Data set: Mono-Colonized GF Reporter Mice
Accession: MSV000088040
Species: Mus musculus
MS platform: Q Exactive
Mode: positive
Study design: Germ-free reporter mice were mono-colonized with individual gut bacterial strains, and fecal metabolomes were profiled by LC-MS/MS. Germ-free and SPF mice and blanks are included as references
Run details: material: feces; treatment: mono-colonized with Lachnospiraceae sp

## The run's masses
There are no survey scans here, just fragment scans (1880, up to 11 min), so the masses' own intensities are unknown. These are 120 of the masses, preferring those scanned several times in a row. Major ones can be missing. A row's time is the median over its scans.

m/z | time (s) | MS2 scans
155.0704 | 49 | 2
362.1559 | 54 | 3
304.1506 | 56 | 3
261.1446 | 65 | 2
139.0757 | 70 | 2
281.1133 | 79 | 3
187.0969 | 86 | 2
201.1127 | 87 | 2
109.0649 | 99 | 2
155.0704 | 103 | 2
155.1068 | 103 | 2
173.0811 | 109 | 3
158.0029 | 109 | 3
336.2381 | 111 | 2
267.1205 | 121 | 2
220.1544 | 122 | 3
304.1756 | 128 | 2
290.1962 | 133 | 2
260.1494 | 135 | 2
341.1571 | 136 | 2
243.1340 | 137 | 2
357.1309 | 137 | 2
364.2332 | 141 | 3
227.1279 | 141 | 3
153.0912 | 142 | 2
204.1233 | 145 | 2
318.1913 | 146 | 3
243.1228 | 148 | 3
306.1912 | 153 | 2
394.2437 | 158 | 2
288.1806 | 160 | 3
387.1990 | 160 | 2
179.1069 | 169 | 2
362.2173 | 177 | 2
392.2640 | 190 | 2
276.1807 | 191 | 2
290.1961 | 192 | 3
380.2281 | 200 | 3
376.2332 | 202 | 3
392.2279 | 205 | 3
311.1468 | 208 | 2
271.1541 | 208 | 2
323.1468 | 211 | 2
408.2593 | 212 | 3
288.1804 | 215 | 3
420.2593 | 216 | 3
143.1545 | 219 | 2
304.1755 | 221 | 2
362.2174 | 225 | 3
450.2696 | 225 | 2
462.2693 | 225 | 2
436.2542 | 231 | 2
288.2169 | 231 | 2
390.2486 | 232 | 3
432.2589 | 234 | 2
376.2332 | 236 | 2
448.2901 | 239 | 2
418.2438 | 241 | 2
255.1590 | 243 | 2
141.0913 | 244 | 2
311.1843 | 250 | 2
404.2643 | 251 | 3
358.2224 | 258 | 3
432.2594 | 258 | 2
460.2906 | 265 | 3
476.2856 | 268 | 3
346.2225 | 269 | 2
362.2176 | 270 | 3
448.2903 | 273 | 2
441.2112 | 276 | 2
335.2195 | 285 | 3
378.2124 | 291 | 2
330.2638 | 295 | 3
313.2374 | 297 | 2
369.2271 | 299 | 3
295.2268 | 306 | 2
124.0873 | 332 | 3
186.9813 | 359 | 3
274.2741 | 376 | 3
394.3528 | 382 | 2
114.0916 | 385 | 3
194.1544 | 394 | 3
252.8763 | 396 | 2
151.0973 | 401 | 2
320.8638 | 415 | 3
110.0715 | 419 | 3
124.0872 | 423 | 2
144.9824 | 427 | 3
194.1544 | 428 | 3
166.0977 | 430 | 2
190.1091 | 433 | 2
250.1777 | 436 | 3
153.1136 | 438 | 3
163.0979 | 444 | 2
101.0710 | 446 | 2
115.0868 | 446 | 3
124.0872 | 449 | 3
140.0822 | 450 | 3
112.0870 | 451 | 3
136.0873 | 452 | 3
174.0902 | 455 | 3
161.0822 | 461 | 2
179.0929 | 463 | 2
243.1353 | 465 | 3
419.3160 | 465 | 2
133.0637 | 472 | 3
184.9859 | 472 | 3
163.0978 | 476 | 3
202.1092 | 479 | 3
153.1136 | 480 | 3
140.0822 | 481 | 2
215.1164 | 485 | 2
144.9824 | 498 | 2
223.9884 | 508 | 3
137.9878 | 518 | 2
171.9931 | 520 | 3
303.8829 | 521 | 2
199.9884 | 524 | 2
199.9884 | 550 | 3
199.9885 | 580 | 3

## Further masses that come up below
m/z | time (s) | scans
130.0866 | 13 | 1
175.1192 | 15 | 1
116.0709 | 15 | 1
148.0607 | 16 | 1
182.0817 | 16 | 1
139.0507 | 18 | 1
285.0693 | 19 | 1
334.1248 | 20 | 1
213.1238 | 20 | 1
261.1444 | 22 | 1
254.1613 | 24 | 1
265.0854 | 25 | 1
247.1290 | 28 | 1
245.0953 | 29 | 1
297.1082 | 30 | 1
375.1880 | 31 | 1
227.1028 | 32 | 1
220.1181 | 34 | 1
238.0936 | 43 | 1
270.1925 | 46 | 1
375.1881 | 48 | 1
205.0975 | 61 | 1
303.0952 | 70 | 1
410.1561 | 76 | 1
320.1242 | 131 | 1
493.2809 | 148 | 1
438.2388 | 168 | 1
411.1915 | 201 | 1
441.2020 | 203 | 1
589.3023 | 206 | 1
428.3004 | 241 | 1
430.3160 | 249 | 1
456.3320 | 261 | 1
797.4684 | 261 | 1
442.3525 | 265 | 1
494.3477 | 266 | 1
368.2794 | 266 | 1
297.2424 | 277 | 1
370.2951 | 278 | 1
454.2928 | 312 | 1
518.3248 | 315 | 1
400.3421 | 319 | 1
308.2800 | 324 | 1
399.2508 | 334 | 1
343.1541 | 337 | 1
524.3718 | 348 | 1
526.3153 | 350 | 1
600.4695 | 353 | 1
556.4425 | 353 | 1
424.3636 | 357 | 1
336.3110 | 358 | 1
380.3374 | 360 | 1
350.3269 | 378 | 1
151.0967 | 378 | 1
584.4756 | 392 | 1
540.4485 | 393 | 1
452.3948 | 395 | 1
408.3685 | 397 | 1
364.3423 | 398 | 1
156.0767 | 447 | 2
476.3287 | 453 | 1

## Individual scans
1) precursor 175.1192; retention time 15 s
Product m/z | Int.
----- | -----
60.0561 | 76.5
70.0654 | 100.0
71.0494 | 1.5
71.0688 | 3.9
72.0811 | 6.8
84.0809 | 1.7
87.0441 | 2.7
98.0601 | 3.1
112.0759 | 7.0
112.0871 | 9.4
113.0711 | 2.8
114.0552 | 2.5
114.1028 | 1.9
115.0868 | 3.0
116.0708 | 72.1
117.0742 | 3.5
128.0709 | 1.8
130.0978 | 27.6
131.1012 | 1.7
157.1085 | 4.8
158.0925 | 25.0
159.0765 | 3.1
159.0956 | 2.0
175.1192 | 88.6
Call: [M+H]+, C6H14N4O2, N=C(N)NCCCC(N)C(=O)O, Arginine [level 2]. Class: Organic acids and derivatives > Carboxylic acids and derivatives.
Peak assignments: 70.0654 C4H8N+; 72.0811 C4H10N+; 112.0871 C5H10N3+ (loss of CH5NO2); 113.0711 C5H9N2O+ (loss of CH6N2O); 114.1028 C5H12N3+ (loss of CH3NO2); 115.0868 C5H11N2O+ (loss of CH4N2O); 116.0708 C5H10NO2+ (loss of CH5N3); 130.0978 C5H12N3O+ (loss of CH3NO); 157.1085 C6H13N4O+ (loss of H2O); 158.0925 C6H12N3O2+ (loss of NH3); 175.1192 C6H15N4O2+ precursor

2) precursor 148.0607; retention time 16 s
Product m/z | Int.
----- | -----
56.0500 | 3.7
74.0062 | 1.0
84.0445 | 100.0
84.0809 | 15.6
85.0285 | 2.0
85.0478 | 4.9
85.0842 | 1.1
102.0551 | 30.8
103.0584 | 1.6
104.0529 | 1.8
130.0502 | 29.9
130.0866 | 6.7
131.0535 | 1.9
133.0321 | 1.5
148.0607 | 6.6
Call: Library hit: glutamic acid; C5H9NO4; [M+H]+; O=C(O)CCC(N)C(=O)O. Compound class: Organic acids and derivatives / Carboxylic acids and derivatives.
Peak assignments: 56.0500 C3H6N+ (loss of C2H4O4); 84.0445 C4H6NO+ (loss of CH2O2 + H2O); 85.0285 C4H5O2+ (loss of CH5NO2); 102.0551 C4H8NO2+ (loss of CH2O2); 130.0502 C5H8NO3+ (loss of H2O); 148.0607 C5H10NO4+ precursor

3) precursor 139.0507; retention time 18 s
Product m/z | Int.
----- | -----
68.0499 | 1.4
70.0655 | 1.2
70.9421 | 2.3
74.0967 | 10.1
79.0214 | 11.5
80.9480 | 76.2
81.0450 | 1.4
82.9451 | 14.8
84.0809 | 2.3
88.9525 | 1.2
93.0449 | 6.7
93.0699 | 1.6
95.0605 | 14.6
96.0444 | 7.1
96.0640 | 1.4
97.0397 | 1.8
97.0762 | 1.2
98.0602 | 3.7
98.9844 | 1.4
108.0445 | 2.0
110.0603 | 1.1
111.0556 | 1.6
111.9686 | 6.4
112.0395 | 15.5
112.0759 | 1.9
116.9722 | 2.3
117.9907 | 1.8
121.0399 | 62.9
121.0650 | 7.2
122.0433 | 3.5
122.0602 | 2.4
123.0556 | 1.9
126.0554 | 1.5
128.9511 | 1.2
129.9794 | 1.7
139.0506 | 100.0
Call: Tentatively Urocanic acid, O=C(O)C=Cc1cnc[nH]1 (C6H6N2O2, [M+H]+).

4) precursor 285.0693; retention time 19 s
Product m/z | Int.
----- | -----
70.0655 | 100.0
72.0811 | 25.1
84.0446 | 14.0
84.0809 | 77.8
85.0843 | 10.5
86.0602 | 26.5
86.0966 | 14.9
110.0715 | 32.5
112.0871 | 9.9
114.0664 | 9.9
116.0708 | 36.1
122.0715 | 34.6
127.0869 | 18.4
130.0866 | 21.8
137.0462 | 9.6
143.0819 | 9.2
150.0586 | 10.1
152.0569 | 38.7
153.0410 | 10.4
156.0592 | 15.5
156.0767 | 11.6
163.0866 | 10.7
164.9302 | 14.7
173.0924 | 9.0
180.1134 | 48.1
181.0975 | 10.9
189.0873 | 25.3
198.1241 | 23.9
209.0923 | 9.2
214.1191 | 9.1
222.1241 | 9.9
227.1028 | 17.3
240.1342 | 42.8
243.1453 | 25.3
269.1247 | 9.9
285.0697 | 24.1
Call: Tentatively Asp-Glu, NC(CC(=O)O)C(=O)NC(CCC(=O)O)C(=O)O or a related isomer (C9H14N2O7, [M+Na]+). Confidence 0.53.
Peak assignments: 70.0655 C4H8N+; 72.0811 C4H10N+; 84.0446 C4H6NO+; 84.0809 C5H10N+; 86.0602 C4H8NO+; 86.0966 C5H12N+; 116.0708 C5H10NO2+; 127.0869 C6H11N2O+; 130.0866 C6H12NO2+; 143.0819 C6H11N2O2+; 173.0924 C7H13N2O3+; 189.0873 C7H13N2O4+ (loss of C2HNaO3); 285.0697 C9H14N2NaO7+ precursor

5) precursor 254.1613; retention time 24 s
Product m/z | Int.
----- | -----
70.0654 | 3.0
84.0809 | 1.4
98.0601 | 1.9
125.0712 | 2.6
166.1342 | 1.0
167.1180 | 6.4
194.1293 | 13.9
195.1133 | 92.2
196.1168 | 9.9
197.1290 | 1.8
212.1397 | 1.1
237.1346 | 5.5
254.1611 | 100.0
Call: Tentatively Verpacamide A, NC(N)=NCCCC1NC(=O)C2CCCN2C1=O or a related isomer (C11H19N5O2, [M+H]+). Confidence 0.60. Class: Carboxylic acids and derivatives.
Peak assignments: 167.1180 C9H15N2O+ (loss of C2H5N3O); 194.1293 C10H16N3O+ (loss of CH4N2O); 195.1133 C10H15N2O2+ (loss of CH5N3); 237.1346 C11H17N4O2+ (loss of NH3); 254.1611 C11H20N5O2+ precursor

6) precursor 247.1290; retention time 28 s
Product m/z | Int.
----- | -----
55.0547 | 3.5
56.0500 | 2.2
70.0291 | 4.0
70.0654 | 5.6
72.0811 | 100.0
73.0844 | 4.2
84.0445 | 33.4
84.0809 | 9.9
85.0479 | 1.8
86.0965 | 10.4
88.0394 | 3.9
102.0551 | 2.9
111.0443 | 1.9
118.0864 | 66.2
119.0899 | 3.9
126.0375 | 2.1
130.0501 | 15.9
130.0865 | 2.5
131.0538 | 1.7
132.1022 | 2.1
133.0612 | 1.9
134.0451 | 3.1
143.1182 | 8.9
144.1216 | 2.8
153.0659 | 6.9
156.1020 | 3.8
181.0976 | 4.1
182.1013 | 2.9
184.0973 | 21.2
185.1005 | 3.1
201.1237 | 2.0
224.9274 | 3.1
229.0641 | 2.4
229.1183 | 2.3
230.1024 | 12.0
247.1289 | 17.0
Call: Tentatively gamma-glutamylvaline, CC(C)C(NC(=O)CCC(N)C(=O)O)C(=O)O (C10H18N2O5, [M+H]+). Confidence 0.68. Class: Carboxylic acids and derivatives.
Ranked candidates for C10H18N2O5 [M+H]+: 68% gamma-glutamylvaline, CC(C)C(NC(=O)CCC(N)C(=O)O)C(=O)O; 4% 2-amino-5-[[(1S)-1-carboxybutyl]amino]-5-oxopentanoic acid, CCCC(NC(=O)CCC(N)C(=O)O)C(=O)O; 28% none of these
Peak assignments: 70.0291 C3H4NO+; 70.0654 C4H8N+; 72.0811 C4H10N+; 84.0445 C4H6NO+; 84.0809 C5H10N+; 86.0965 C5H12N+; 118.0864 C5H12NO2+; 130.0501 C5H8NO3+; 143.1182 C7H15N2O+; 153.0659 C7H9N2O2+; 181.0976 C9H13N2O2+; 184.0973 C9H14NO3+ (loss of CH5NO2); 230.1024 C10H16NO5+ (loss of NH3); 247.1289 C10H19N2O5+ precursor

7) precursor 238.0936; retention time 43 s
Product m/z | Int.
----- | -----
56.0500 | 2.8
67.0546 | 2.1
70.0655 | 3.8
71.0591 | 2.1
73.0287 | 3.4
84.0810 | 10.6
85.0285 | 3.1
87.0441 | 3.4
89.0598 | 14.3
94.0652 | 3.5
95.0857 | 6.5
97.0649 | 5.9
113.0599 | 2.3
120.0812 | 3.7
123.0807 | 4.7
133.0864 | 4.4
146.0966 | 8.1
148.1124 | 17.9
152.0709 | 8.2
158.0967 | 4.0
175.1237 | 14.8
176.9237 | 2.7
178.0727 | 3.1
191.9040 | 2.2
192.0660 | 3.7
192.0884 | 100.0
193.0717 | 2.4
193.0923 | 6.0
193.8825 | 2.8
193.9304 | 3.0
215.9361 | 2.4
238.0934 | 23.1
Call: Tentatively Sepiapterin, CC(O)C(=O)C1=Nc2c([nH]c(N)nc2=O)NC1 (C9H11N5O3, [M+H]+). Confidence 0.52.
Ranked candidates for C9H11N5O3 [M+H]+: 52% Sepiapterin, CC(O)C(=O)C1=Nc2c([nH]c(N)nc2=O)NC1; 48% none of these
Peak assignments: 84.0810 C5H10N+; 89.0598 C4H9O2+; 97.0649 C6H9O+; 192.0884 C8H10N5O+ (loss of CH2O2); 238.0934 C9H12N5O3+ precursor

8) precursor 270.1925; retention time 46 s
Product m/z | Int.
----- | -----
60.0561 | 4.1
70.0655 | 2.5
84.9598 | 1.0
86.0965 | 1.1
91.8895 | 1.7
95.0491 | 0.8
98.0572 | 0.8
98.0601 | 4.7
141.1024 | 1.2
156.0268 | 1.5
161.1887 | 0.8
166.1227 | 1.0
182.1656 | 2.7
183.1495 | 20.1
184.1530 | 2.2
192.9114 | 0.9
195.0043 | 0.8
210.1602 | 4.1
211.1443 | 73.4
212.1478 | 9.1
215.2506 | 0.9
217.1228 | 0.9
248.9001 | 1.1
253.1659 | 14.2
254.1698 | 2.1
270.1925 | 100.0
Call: Tentatively cyclo(L-Leu-Arg), CC(C)CC1NC(=O)C(CCCNC(=N)N)NC1=O or a related isomer (C12H23N5O2, [M+H]+). Confidence 0.51. Class: Carboxylic acids and derivatives.
Ranked candidates for C12H23N5O2 [M+H]+: 36% cyclo(L-Leu-Arg), CC(C)CC1NC(=O)C(CCCNC(=N)N)NC1=O; 8% CCC(C)C1NC(=O)C(CCCNC(=N)N)NC1=O (in silico); 56% none of these
Peak assignments: 98.0601 C5H8NO+; 183.1495 C10H19N2O+ (loss of C2H5N3O); 210.1602 C11H20N3O+ (loss of CH4N2O); 211.1443 C11H19N2O2+ (loss of CH5N3); 253.1659 C12H21N4O2+ (loss of NH3); 270.1925 C12H24N5O2+ precursor

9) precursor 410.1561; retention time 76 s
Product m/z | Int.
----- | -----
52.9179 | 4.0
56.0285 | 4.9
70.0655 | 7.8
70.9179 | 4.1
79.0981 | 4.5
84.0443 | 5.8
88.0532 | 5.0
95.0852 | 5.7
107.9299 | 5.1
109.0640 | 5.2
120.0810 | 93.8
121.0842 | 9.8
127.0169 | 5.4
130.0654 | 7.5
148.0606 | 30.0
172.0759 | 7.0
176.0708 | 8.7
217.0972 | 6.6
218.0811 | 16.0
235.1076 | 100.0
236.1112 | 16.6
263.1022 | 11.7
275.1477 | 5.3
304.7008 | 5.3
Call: Tentatively Asp-Phe-Glu, NC(CC(=O)O)C(=O)NC(Cc1ccccc1)C(=O)NC(CCC(=O)O)C(=O)O or a related isomer (C18H23N3O8, [M+H]+). Confidence 0.60.
Peak assignments: 70.0655 C4H8N+; 84.0443 C4H6NO+; 95.0852 C7H11+; 120.0810 C8H10N+; 130.0654 C9H8N+; 148.0606 C5H10NO4+; 172.0759 C11H10NO+; 176.0708 C10H10NO2+; 217.0972 C12H13N2O2+; 218.0811 C12H12NO3+; 235.1076 C12H15N2O3+; 263.1022 C13H15N2O4+

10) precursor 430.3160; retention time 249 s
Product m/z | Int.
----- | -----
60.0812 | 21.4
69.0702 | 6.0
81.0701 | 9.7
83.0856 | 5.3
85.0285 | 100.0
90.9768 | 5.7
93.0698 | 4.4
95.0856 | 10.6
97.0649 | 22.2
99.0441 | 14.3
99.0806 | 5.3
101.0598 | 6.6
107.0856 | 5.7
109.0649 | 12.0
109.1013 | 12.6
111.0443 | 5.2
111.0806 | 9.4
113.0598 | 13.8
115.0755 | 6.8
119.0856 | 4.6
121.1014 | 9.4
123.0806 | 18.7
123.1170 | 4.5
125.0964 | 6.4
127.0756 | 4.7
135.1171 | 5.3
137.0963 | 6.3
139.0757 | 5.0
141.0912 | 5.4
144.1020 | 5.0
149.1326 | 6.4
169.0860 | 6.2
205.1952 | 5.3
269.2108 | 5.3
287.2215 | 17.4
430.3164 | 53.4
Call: [M+H]+ of CAR 16:1;O2, C23H43NO6 (rule-based lipid annotation). Only the carbons, unsaturation and extra oxygens of the chain are known.
Peak assignments: 60.0812 C3H10N+; 69.0702 C5H9+; 81.0701 C6H9+; 83.0856 C6H11+; 85.0285 C4H5O2+; 93.0698 C7H9+; 95.0856 C7H11+; 97.0649 C6H9O+; 99.0441 C5H7O2+; 99.0806 C6H11O+; 101.0598 C5H9O2+; 107.0856 C8H11+; 109.0649 C7H9O+; 109.1013 C8H13+; 111.0443 C6H7O2+; 111.0806 C7H11O+; 113.0598 C6H9O2+; 115.0755 C6H11O2+; 119.0856 C9H11+; 123.1170 C9H15+; 125.0964 C8H13O+; 127.0756 C7H11O2+; 135.1171 C10H15+; 137.0963 C9H13O+; 139.0757 C8H11O2+; 141.0912 C8H13O2+; 144.1020 C7H14NO2+; 149.1326 C11H17+; 169.0860 C9H13O3+; 205.1952 C15H25+; 269.2108 C16H29O3+; 287.2215 C16H31O4+; 430.3164 C23H44NO6+ precursor

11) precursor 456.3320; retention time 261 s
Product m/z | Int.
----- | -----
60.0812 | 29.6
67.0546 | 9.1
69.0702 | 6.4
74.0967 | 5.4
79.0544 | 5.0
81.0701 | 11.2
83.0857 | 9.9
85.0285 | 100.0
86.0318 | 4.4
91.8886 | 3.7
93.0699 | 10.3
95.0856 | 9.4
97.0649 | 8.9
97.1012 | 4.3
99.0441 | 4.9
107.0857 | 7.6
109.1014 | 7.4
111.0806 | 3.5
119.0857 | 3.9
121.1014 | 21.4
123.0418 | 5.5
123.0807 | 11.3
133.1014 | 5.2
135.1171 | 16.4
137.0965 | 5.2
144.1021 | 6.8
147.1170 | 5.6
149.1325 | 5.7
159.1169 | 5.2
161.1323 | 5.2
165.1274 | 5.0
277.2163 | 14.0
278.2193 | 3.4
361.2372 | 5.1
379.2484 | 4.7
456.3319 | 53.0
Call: [M+H]+ of CAR 18:2;O2, C25H45NO6 (rule-based lipid annotation).
Peak assignments: 60.0812 C3H10N+; 67.0546 C5H7+; 69.0702 C5H9+; 74.0967 C4H12N+; 79.0544 C6H7+; 81.0701 C6H9+; 83.0857 C6H11+; 85.0285 C4H5O2+; 93.0699 C7H9+; 95.0856 C7H11+; 97.0649 C6H9O+; 97.1012 C7H13+; 99.0441 C5H7O2+; 107.0857 C8H11+; 109.1014 C8H13+; 133.1014 C10H13+; 135.1171 C10H15+; 137.0965 C9H13O+; 144.1021 C7H14NO2+; 147.1170 C11H15+; 149.1325 C11H17+; 159.1169 C12H15+; 161.1323 C12H17+; 165.1274 C11H17O+; 277.2163 C18H29O2+; 361.2372 C22H33O4+; 379.2484 C22H35O5+; 456.3319 C25H46NO6+ precursor

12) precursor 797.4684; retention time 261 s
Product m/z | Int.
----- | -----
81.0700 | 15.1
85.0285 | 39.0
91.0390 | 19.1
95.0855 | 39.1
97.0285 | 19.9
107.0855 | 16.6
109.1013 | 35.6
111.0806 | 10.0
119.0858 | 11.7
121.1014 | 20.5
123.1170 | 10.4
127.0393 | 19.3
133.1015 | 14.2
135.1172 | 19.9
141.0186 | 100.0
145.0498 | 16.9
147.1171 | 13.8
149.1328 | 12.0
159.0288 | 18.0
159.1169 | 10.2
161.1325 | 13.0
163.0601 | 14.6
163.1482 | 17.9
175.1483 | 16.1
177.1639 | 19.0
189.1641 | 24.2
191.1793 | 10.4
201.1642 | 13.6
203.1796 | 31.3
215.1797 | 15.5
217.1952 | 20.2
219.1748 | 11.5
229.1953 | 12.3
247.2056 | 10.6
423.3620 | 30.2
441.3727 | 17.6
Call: Tentatively Soyasaponin III, CC1(C)CC(O)C2(C)CCC3(C)C(=CCC4C5(C)CCC(OC6OC(C(=O)O)C(O)C(O)C6OC6OC(CO)C(O)C(O)C6O)C(C)(CO)C5CCC43C)C2C1 or a related isomer (C42H68O14, [M+H]+). Confidence 0.52.
Ranked candidates for C42H68O14 [M+H]+: 29% Soyasaponin III, CC1(C)CC(O)C2(C)CCC3(C)C(=CCC4C5(C)CCC(OC6OC(C(=O)O)C(O)C(O)C6OC6OC(CO)C(O)C(O)C6O)C(C)(CO)C5CCC43C)C2C1; 71% none of these
Peak assignments: 81.0700 C6H9+; 85.0285 C4H5O2+; 91.0390 C3H7O3+; 95.0855 C7H11+; 97.0285 C5H5O2+; 107.0855 C8H11+; 109.1013 C8H13+; 111.0806 C7H11O+; 119.0858 C9H11+; 123.1170 C9H15+; 127.0393 C6H7O3+; 133.1015 C10H13+; 135.1172 C10H15+; 141.0186 C6H5O4+; 145.0498 C6H9O4+; 147.1171 C11H15+; 149.1328 C11H17+; 159.0288 C6H7O5+; 159.1169 C12H15+; 161.1325 C12H17+; 163.0601 C6H11O5+; 163.1482 C12H19+; 175.1483 C13H19+; 177.1639 C13H21+; 189.1641 C14H21+; 191.1793 C14H23+; 201.1642 C15H21+; 203.1796 C15H23+; 215.1797 C16H23+; 217.1952 C16H25+; 219.1748 C15H23O+; 229.1953 C17H25+; 247.2056 C17H27O+; 423.3620 C30H47O+; 441.3727 C30H49O2+

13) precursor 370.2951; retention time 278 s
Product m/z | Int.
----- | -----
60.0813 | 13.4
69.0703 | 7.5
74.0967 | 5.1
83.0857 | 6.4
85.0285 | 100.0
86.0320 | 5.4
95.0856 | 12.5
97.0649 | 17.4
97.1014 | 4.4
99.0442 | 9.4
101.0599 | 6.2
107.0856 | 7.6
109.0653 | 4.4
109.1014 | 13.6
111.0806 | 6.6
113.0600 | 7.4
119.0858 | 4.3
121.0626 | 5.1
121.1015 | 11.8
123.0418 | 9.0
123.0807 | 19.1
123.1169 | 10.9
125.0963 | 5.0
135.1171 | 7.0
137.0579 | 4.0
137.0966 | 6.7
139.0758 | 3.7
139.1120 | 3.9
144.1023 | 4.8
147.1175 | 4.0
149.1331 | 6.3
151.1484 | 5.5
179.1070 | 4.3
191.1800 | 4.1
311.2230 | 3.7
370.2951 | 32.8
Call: Fragments are those of a acylcarnitine. Mass fits CAR 14:1, C21H39NO4, as [M+H]+.
Peak assignments: 60.0813 C3H10N+; 69.0703 C5H9+; 74.0967 C4H12N+; 83.0857 C6H11+; 85.0285 C4H5O2+; 95.0856 C7H11+; 97.0649 C6H9O+; 97.1014 C7H13+; 99.0442 C5H7O2+; 101.0599 C5H9O2+; 107.0856 C8H11+; 109.0653 C7H9O+; 109.1014 C8H13+; 111.0806 C7H11O+; 113.0600 C6H9O2+; 119.0858 C9H11+; 123.1169 C9H15+; 125.0963 C8H13O+; 135.1171 C10H15+; 137.0966 C9H13O+; 144.1023 C7H14NO2+; 149.1331 C11H17+; 151.1484 C11H19+; 179.1070 C11H15O2+; 191.1800 C14H23+; 370.2951 C21H40NO4+ precursor

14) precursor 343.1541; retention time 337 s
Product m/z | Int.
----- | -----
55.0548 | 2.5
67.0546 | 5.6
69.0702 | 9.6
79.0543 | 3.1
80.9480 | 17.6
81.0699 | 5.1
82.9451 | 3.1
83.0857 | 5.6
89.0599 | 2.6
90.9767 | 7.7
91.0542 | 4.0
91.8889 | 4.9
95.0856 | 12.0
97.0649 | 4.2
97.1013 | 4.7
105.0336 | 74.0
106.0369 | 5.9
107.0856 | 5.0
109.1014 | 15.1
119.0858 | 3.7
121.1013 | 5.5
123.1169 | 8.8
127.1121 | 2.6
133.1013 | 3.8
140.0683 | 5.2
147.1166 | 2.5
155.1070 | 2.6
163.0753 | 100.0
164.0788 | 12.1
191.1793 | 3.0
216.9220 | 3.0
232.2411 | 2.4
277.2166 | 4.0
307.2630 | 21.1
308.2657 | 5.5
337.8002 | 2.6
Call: Tentatively Di(propylene glycol) dibenzoate, CC(COCC(C)OC(=O)c1ccccc1)OC(=O)c1ccccc1 or a related isomer (C20H22O5, [M+H]+). Confidence 0.58.
Ranked candidates for C20H22O5 [M+H]+: 43% Di(propylene glycol) dibenzoate, CC(COCC(C)OC(=O)c1ccccc1)OC(=O)c1ccccc1; 21% 2-(2-benzoyloxypropoxy)propyl benzoate, CC(COC(=O)c1ccccc1)OCC(C)OC(=O)c1ccccc1; 10% 3-(3-benzoyloxypropoxy)propyl benzoate, O=C(OCCCOCCCOC(=O)c1ccccc1)c1ccccc1; 26% none of these
Peak assignments: 67.0546 C5H7+; 69.0702 C5H9+; 81.0699 C6H9+; 83.0857 C6H11+; 91.0542 C7H7+; 95.0856 C7H11+; 97.0649 C6H9O+; 97.1013 C7H13+; 105.0336 C7H5O+; 107.0856 C8H11+; 109.1014 C8H13+; 123.1169 C9H15+; 163.0753 C10H11O2+

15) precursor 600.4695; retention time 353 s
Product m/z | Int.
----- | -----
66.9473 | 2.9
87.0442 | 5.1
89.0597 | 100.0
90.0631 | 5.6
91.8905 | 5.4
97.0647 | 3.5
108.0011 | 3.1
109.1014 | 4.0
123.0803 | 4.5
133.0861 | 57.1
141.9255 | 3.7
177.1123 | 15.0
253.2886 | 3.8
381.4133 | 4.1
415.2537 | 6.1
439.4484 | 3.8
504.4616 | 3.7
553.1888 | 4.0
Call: Likely Polidocanol, CCCCCCCCCCCCOCCOCCOCCOCCOCCOCCOCCOCCOCCO or a close isomer (C30H62O10, [M+NH4]+). Confidence 0.85. Class: Organooxygen compounds.
Peak assignments: 87.0442 C4H7O2+; 89.0597 C4H9O2+; 133.0861 C6H13O3+; 177.1123 C8H17O4+; 415.2537 C18H39O10+

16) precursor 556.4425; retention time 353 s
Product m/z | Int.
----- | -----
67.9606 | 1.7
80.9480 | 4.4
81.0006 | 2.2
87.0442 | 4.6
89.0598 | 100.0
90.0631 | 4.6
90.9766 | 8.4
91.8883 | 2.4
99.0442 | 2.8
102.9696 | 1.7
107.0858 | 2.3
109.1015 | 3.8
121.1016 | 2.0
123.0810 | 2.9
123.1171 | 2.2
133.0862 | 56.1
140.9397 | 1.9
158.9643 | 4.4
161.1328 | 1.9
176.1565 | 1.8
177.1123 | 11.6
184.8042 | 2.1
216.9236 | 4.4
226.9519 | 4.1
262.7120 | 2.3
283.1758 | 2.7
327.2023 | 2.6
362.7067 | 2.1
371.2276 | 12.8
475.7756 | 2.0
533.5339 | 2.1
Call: Likely Octaethylene glycol monododecyl ether, CCCCCCCCCCCCOCCOCCOCCOCCOCCOCCOCCOCCO or a close isomer (C28H58O9, [M+NH4]+). Confidence 0.72. Class: Organooxygen compounds.
Peak assignments: 87.0442 C4H7O2+; 89.0598 C4H9O2+; 133.0862 C6H13O3+; 177.1123 C8H17O4+; 371.2276 C16H35O9+

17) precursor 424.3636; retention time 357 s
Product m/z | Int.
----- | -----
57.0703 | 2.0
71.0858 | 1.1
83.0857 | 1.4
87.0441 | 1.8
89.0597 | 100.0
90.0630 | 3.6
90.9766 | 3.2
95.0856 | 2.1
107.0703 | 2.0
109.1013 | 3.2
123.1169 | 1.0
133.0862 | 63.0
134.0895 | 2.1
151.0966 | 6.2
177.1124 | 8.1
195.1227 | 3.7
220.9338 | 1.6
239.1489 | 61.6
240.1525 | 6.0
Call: Likely Laureth-5, CCCCCCCCCCCCOCCOCCOCCOCCOCCO or a close isomer (C22H46O6, [M+NH4]+). Confidence 0.78. Class: Organooxygen compounds.
Ranked candidates for C22H46O6 [M+NH4]+: 49% Laureth-5, CCCCCCCCCCCCOCCOCCOCCOCCOCCO; 17% CCCCCCCCCCC(C)OCCOCCOCCOCCOCCO; 9% CCCCCCCCCC(CC)OCCOCCOCCOCCOCCO; 4% CCCCCCCC(CCCC)OCCOCCOCCOCCOCCO; 21% none of these
Peak assignments: 151.0966 C6H15O4+; 239.1489 C10H23O6+

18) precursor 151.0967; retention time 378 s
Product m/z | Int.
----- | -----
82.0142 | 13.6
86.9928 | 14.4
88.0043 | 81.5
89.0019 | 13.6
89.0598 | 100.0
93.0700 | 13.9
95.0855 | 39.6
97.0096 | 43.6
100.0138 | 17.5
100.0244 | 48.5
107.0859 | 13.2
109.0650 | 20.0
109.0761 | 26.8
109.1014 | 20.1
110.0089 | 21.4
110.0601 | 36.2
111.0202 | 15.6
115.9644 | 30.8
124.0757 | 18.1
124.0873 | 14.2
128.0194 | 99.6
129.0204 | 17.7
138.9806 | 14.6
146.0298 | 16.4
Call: [M+H]+ of C6H14O4, probably Triethylene glycol, OCCOCCOCCO. Some main peaks are unassigned, so the spectrum may be mixed.

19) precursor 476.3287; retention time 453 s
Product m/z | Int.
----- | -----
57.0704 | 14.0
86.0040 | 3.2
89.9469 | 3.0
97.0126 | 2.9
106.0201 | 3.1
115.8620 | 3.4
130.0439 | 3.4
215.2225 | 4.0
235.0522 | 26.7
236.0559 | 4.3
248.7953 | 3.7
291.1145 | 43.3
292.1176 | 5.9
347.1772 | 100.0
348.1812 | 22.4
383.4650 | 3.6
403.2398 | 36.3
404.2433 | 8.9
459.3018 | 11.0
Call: Tentatively bis(2,4-ditert-butylphenyl) hydrogen phosphite, CC(C)(C)c1ccc(OP(O)Oc2ccc(C(C)(C)C)cc2C(C)(C)C)c(C(C)(C)C)c1 (C28H43O3P, [M+NH4]+). Confidence 0.58. Class: Benzene and substituted derivatives.
Ranked candidates for C28H43O3P [M+NH4]+: 58% bis(2,4-ditert-butylphenyl) hydrogen phosphite, CC(C)(C)c1ccc(OP(O)Oc2ccc(C(C)(C)C)cc2C(C)(C)C)c(C(C)(C)C)c1; 42% none of these
Peak assignments: 57.0704 C4H9+; 235.0522 C12H12O3P+; 291.1145 C16H20O3P+; 347.1772 C20H28O3P+; 403.2398 C24H36O3P+ (loss of C4H11N); 459.3018 C28H44O3P+ (loss of NH3)

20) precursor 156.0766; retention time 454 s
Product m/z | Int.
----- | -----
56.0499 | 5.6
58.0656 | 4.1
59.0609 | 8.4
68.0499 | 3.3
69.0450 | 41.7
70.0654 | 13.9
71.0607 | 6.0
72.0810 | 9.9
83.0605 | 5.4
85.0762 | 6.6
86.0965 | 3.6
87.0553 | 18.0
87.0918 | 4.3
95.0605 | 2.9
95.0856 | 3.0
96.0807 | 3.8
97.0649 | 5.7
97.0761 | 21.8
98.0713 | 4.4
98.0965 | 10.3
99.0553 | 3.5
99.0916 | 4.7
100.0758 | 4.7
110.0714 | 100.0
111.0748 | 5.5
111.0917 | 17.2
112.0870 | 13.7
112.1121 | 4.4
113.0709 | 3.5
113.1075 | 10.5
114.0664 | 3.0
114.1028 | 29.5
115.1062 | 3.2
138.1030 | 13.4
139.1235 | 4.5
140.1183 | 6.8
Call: Tentatively histidine, NC(Cc1c[nH]cn1)C(=O)O (C6H9N3O2, [M+H]+). Confidence 0.63.
Ranked candidates for C6H9N3O2 [M+H]+: 63% histidine, NC(Cc1c[nH]cn1)C(=O)O; 37% none of these
Peak assignments: 56.0499 C3H6N+; 58.0656 C3H8N+ (loss of C3H2N2O2); 59.0609 C2H7N2+ (loss of C4H3NO2); 69.0450 C3H5N2+ (loss of C3H5NO2); 70.0654 C4H8N+ (loss of C2H2N2O2); 71.0607 C3H7N2+ (loss of C3H3NO2); 72.0810 C4H10N+ (loss of C2N2O2); 83.0605 C4H7N2+ (loss of C2H3NO2); 85.0762 C4H9N2+ (loss of C2HNO2); 87.0553 C3H7N2O+ (loss of C3H3NO); 97.0761 C5H9N2+ (loss of CHNO2); 98.0713 C4H8N3+ (loss of C2H2O2); 100.0758 C5H10NO+ (loss of CN2O); 110.0714 C5H8N3+ (loss of CH2O2); 112.0870 C5H10N3+ (loss of CO2)

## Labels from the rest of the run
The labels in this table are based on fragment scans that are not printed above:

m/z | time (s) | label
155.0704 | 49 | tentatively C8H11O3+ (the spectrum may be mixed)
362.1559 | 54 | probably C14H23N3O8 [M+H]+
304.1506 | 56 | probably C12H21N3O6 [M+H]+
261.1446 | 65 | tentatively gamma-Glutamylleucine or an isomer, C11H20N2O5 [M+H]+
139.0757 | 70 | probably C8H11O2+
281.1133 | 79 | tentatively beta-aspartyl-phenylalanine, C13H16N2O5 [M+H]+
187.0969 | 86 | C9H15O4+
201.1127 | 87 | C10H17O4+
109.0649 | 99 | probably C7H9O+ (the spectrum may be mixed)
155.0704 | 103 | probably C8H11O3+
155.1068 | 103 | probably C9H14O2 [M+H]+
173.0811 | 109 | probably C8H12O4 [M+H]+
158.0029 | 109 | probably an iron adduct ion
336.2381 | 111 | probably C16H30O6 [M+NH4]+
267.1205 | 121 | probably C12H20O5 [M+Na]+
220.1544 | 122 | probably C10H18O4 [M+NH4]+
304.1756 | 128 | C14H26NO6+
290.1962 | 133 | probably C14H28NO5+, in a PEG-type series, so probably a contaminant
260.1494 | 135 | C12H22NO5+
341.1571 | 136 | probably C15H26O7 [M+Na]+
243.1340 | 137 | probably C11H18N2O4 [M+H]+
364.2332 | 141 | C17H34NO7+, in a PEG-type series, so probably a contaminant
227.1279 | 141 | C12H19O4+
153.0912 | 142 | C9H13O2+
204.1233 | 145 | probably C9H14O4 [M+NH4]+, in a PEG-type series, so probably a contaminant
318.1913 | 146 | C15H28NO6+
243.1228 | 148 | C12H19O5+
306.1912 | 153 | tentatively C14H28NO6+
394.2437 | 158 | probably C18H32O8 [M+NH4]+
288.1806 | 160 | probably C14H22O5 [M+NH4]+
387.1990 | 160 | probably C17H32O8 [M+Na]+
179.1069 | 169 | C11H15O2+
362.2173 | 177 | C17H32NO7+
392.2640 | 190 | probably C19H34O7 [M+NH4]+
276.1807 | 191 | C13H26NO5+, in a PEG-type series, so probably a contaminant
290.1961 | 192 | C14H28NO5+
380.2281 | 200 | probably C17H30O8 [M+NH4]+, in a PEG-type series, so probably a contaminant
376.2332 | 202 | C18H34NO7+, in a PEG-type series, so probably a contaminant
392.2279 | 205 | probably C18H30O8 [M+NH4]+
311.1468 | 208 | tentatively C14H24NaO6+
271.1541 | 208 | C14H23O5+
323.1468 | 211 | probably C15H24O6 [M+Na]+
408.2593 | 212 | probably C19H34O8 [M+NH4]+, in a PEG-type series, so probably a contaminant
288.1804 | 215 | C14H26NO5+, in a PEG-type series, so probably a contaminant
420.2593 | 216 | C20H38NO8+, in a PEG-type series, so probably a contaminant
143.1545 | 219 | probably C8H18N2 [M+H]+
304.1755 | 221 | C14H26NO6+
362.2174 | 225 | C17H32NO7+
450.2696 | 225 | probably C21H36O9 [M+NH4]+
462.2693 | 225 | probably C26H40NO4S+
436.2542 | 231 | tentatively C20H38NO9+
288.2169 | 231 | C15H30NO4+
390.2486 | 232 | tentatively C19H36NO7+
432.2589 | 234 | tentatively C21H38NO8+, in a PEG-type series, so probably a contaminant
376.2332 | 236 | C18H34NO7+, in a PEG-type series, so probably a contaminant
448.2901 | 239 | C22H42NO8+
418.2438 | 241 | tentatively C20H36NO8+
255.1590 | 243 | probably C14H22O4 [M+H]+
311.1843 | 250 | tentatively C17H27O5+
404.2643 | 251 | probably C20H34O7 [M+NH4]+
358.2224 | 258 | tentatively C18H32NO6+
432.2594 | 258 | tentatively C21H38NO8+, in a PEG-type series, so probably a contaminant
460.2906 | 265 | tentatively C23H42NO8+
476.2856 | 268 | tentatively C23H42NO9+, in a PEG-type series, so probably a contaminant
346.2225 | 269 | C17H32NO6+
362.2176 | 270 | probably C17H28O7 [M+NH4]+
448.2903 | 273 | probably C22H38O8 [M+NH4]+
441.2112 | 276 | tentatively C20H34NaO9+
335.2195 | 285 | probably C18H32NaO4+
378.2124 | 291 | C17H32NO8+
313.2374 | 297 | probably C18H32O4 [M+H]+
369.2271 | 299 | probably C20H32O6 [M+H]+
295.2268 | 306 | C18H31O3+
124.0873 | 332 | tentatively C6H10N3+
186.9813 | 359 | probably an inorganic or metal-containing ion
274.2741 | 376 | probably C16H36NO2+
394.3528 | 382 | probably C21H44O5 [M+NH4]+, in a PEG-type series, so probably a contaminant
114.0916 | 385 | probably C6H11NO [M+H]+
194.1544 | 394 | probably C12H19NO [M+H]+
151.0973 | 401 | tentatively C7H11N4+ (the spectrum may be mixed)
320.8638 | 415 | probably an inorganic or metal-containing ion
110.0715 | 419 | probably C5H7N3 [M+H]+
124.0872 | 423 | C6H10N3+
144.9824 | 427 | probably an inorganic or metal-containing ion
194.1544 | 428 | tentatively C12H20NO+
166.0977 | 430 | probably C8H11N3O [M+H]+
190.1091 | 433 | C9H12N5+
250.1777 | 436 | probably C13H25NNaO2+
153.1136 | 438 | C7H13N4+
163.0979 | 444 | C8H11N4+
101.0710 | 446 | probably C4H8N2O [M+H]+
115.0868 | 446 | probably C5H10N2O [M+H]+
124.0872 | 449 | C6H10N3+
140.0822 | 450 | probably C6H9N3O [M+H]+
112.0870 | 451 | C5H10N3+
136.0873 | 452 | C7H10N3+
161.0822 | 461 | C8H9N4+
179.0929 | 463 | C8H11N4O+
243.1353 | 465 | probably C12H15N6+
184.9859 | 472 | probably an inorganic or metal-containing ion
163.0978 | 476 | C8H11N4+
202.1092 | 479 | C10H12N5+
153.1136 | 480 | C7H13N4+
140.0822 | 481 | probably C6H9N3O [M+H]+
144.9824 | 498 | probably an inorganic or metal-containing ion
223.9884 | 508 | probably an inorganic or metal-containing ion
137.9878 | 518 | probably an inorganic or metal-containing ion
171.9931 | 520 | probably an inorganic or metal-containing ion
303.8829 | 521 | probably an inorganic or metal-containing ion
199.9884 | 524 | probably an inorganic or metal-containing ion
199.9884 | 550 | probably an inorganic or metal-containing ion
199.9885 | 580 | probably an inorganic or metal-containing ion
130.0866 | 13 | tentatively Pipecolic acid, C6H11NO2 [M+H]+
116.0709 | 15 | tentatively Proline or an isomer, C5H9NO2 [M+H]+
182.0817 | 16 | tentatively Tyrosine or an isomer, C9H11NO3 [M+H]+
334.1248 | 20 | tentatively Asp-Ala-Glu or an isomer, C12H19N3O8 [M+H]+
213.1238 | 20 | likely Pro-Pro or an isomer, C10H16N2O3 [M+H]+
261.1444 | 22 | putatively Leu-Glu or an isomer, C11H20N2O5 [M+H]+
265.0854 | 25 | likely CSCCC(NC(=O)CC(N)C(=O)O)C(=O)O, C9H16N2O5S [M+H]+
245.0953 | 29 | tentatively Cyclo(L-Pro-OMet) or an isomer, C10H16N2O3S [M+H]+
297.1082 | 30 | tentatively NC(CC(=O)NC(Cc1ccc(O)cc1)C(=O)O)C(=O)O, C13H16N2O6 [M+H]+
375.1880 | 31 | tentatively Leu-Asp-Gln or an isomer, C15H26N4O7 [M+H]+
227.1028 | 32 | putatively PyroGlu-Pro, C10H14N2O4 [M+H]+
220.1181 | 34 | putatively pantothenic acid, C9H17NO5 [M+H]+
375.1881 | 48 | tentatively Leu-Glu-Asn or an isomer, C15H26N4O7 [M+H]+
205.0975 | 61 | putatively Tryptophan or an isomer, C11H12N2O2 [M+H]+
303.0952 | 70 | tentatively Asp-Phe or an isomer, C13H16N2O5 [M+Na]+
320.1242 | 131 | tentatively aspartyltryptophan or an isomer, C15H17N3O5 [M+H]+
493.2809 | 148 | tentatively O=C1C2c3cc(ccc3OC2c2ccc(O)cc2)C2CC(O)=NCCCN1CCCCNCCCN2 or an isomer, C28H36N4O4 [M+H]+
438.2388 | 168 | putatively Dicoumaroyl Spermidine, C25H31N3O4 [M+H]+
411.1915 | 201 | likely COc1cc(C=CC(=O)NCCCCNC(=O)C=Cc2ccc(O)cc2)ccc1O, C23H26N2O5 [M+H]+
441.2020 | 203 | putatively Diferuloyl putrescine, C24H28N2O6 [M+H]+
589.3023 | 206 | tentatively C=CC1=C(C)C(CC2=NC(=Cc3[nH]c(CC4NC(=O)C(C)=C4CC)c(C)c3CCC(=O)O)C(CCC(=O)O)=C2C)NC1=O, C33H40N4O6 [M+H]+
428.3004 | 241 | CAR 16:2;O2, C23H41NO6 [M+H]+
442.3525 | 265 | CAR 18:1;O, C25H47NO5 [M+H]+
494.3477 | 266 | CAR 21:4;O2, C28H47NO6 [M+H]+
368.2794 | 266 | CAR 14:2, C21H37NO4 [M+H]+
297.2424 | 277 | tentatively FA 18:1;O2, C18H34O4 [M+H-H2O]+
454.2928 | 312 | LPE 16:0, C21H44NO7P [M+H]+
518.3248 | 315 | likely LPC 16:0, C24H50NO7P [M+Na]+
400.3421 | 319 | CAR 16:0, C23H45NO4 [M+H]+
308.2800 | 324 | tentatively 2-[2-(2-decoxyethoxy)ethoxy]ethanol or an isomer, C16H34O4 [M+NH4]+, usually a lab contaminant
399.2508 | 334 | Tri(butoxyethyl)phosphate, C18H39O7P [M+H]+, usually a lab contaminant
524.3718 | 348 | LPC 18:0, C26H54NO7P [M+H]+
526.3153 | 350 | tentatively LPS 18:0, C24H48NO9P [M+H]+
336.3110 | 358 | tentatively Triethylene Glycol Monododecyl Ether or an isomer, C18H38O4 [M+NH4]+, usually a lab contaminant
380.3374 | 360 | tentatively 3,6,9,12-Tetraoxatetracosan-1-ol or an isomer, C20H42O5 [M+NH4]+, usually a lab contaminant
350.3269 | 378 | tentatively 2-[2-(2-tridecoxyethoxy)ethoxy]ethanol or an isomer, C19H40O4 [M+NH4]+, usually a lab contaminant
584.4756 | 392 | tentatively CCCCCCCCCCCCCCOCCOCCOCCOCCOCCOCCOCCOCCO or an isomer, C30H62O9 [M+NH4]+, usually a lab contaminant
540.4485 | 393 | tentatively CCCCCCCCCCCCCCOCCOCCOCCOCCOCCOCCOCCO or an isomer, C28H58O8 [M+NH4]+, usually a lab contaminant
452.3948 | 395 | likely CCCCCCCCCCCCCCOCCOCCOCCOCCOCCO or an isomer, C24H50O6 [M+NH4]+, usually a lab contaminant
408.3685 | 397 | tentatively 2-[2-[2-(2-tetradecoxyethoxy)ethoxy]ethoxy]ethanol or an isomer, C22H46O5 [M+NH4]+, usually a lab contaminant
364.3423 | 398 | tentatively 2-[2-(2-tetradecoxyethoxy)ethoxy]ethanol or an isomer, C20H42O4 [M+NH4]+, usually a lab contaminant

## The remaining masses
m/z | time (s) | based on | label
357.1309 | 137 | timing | probably [M+K]+ of the molecule that gives 341.1571 (C15H26O7)
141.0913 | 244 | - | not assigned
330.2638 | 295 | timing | probably [M+NH4]+ of the molecule that gives 313.2374 (C18H32O4)
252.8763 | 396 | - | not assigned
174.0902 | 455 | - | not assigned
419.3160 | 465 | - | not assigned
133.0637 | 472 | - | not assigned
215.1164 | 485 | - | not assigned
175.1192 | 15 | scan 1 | putatively Arginine, C6H14N4O2 [M+H]+
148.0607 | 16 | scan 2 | putatively glutamic acid, C5H9NO4 [M+H]+
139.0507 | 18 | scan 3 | tentatively Urocanic acid, C6H6N2O2 [M+H]+
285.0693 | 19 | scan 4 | tentatively Asp-Glu or an isomer, C9H14N2O7 [M+Na]+
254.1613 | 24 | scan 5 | tentatively Verpacamide A or an isomer, C11H19N5O2 [M+H]+
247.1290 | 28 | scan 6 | tentatively gamma-glutamylvaline, C10H18N2O5 [M+H]+
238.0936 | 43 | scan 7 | tentatively Sepiapterin, C9H11N5O3 [M+H]+
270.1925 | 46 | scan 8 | tentatively cyclo(L-Leu-Arg) or an isomer, C12H23N5O2 [M+H]+
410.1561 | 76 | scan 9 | tentatively Asp-Phe-Glu or an isomer, C18H23N3O8 [M+H]+
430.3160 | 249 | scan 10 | CAR 16:1;O2, C23H43NO6 [M+H]+
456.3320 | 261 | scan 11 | CAR 18:2;O2, C25H45NO6 [M+H]+
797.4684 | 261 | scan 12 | tentatively Soyasaponin III or an isomer, C42H68O14 [M+H]+
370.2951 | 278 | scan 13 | CAR 14:1, C21H39NO4 [M+H]+
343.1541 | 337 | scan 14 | tentatively Di(propylene glycol) dibenzoate or an isomer, C20H22O5 [M+H]+, usually a lab contaminant
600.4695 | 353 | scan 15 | likely Polidocanol or an isomer, C30H62O10 [M+NH4]+, usually a lab contaminant
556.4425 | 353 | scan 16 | likely Octaethylene glycol monododecyl ether or an isomer, C28H58O9 [M+NH4]+, usually a lab contaminant
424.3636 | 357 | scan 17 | likely Laureth-5 or an isomer, C22H46O6 [M+NH4]+, usually a lab contaminant
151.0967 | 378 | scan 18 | likely Triethylene glycol, C6H14O4 [M+H]+ (the spectrum may be mixed), usually a lab contaminant
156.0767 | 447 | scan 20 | tentatively histidine, C6H9N3O2 [M+H]+
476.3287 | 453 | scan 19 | tentatively bis(2,4-ditert-butylphenyl) hydrogen phosphite, C28H43O3P [M+NH4]+, usually a lab contaminant

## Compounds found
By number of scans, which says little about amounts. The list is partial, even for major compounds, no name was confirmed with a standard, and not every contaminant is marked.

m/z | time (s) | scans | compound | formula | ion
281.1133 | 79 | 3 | tentatively beta-aspartyl-phenylalanine | C13H16N2O5 | [M+H]+
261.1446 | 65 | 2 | tentatively gamma-Glutamylleucine or an isomer | C11H20N2O5 | [M+H]+
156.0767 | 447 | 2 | tentatively histidine | C6H9N3O2 | [M+H]+
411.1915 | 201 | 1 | likely COc1cc(C=CC(=O)NCCCCNC(=O)C=Cc2ccc(O)cc2)ccc1O | C23H26N2O5 | [M+H]+
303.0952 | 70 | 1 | tentatively Asp-Phe or an isomer | C13H16N2O5 | [M+Na]+
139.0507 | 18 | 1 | tentatively Urocanic acid | C6H6N2O2 | [M+H]+
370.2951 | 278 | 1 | CAR 14:1 | C21H39NO4 | [M+H]+
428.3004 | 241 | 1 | CAR 16:2;O2 | C23H41NO6 | [M+H]+
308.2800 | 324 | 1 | tentatively 2-[2-(2-decoxyethoxy)ethoxy]ethanol or an isomer, usually a lab contaminant | C16H34O4 | [M+NH4]+
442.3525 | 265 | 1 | CAR 18:1;O | C25H47NO5 | [M+H]+
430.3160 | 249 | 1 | CAR 16:1;O2 | C23H43NO6 | [M+H]+
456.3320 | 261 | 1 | CAR 18:2;O2 | C25H45NO6 | [M+H]+
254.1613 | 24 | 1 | tentatively Verpacamide A or an isomer | C11H19N5O2 | [M+H]+
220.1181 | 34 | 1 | putatively pantothenic acid | C9H17NO5 | [M+H]+
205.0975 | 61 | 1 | putatively Tryptophan or an isomer | C11H12N2O2 | [M+H]+
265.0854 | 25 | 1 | likely CSCCC(NC(=O)CC(N)C(=O)O)C(=O)O | C9H16N2O5S | [M+H]+
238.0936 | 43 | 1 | tentatively Sepiapterin | C9H11N5O3 | [M+H]+
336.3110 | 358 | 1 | tentatively Triethylene Glycol Monododecyl Ether or an isomer, usually a lab contaminant | C18H38O4 | [M+NH4]+
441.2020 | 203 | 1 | putatively Diferuloyl putrescine | C24H28N2O6 | [M+H]+
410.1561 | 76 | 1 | tentatively Asp-Phe-Glu or an isomer | C18H23N3O8 | [M+H]+
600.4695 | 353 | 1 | likely Polidocanol or an isomer, usually a lab contaminant | C30H62O10 | [M+NH4]+
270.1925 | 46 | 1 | tentatively cyclo(L-Leu-Arg) or an isomer | C12H23N5O2 | [M+H]+
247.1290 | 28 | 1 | tentatively gamma-glutamylvaline | C10H18N2O5 | [M+H]+
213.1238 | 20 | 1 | likely Pro-Pro or an isomer | C10H16N2O3 | [M+H]+
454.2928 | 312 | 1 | LPE 16:0 | C21H44NO7P | [M+H]+
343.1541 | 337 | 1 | tentatively Di(propylene glycol) dibenzoate or an isomer, usually a lab contaminant | C20H22O5 | [M+H]+
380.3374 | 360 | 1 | tentatively 3,6,9,12-Tetraoxatetracosan-1-ol or an isomer, usually a lab contaminant | C20H42O5 | [M+NH4]+
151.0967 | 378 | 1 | likely Triethylene glycol (the spectrum may be mixed), usually a lab contaminant | C6H14O4 | [M+H]+
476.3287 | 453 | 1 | tentatively bis(2,4-ditert-butylphenyl) hydrogen phosphite, usually a lab contaminant | C28H43O3P | [M+NH4]+
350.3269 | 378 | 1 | tentatively 2-[2-(2-tridecoxyethoxy)ethoxy]ethanol or an isomer, usually a lab contaminant | C19H40O4 | [M+NH4]+
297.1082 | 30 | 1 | tentatively NC(CC(=O)NC(Cc1ccc(O)cc1)C(=O)O)C(=O)O | C13H16N2O6 | [M+H]+
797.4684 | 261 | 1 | tentatively Soyasaponin III or an isomer | C42H68O14 | [M+H]+
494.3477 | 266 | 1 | CAR 21:4;O2 | C28H47NO6 | [M+H]+
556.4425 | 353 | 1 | likely Octaethylene glycol monododecyl ether or an isomer, usually a lab contaminant | C28H58O9 | [M+NH4]+
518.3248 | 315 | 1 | likely LPC 16:0 | C24H50NO7P | [M+Na]+
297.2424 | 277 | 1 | tentatively FA 18:1;O2 | C18H34O4 | [M+H-H2O]+
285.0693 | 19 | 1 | tentatively Asp-Glu or an isomer | C9H14N2O7 | [M+Na]+
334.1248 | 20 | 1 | tentatively Asp-Ala-Glu or an isomer | C12H19N3O8 | [M+H]+
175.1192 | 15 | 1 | putatively Arginine | C6H14N4O2 | [M+H]+
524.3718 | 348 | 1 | LPC 18:0 | C26H54NO7P | [M+H]+
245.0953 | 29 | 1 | tentatively Cyclo(L-Pro-OMet) or an isomer | C10H16N2O3S | [M+H]+
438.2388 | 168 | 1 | putatively Dicoumaroyl Spermidine | C25H31N3O4 | [M+H]+
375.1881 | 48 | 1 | tentatively Leu-Glu-Asn or an isomer | C15H26N4O7 | [M+H]+
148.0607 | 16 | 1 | putatively glutamic acid | C5H9NO4 | [M+H]+
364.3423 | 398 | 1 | tentatively 2-[2-(2-tetradecoxyethoxy)ethoxy]ethanol or an isomer, usually a lab contaminant | C20H42O4 | [M+NH4]+
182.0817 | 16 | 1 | tentatively Tyrosine or an isomer | C9H11NO3 | [M+H]+
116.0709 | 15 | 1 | tentatively Proline or an isomer | C5H9NO2 | [M+H]+
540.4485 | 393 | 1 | tentatively CCCCCCCCCCCCCCOCCOCCOCCOCCOCCOCCOCCO or an isomer, usually a lab contaminant | C28H58O8 | [M+NH4]+
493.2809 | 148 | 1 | tentatively O=C1C2c3cc(ccc3OC2c2ccc(O)cc2)C2CC(O)=NCCCN1CCCCNCCCN2 or an isomer | C28H36N4O4 | [M+H]+
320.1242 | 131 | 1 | tentatively aspartyltryptophan or an isomer | C15H17N3O5 | [M+H]+
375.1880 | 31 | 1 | tentatively Leu-Asp-Gln or an isomer | C15H26N4O7 | [M+H]+
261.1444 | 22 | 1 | putatively Leu-Glu or an isomer | C11H20N2O5 | [M+H]+
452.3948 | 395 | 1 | likely CCCCCCCCCCCCCCOCCOCCOCCOCCOCCO or an isomer, usually a lab contaminant | C24H50O6 | [M+NH4]+
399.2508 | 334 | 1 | Tri(butoxyethyl)phosphate, usually a lab contaminant | C18H39O7P | [M+H]+
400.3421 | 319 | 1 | CAR 16:0 | C23H45NO4 | [M+H]+
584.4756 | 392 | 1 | tentatively CCCCCCCCCCCCCCOCCOCCOCCOCCOCCOCCOCCOCCO or an isomer, usually a lab contaminant | C30H62O9 | [M+NH4]+
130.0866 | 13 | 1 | tentatively Pipecolic acid | C6H11NO2 | [M+H]+
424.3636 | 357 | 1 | likely Laureth-5 or an isomer, usually a lab contaminant | C22H46O6 | [M+NH4]+
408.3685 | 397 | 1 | tentatively 2-[2-[2-(2-tetradecoxyethoxy)ethoxy]ethoxy]ethanol or an isomer, usually a lab contaminant | C22H46O5 | [M+NH4]+
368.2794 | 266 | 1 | CAR 14:2 | C21H37NO4 | [M+H]+
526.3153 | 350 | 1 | tentatively LPS 18:0 | C24H48NO9P | [M+H]+
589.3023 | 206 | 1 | tentatively C=CC1=C(C)C(CC2=NC(=Cc3[nH]c(CC4NC(=O)C(C)=C4CC)c(C)c3CCC(=O)O)C(CCC(=O)O)=C2C)NC1=O | C33H40N4O6 | [M+H]+
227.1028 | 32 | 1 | putatively PyroGlu-Pro | C10H14N2O4 | [M+H]+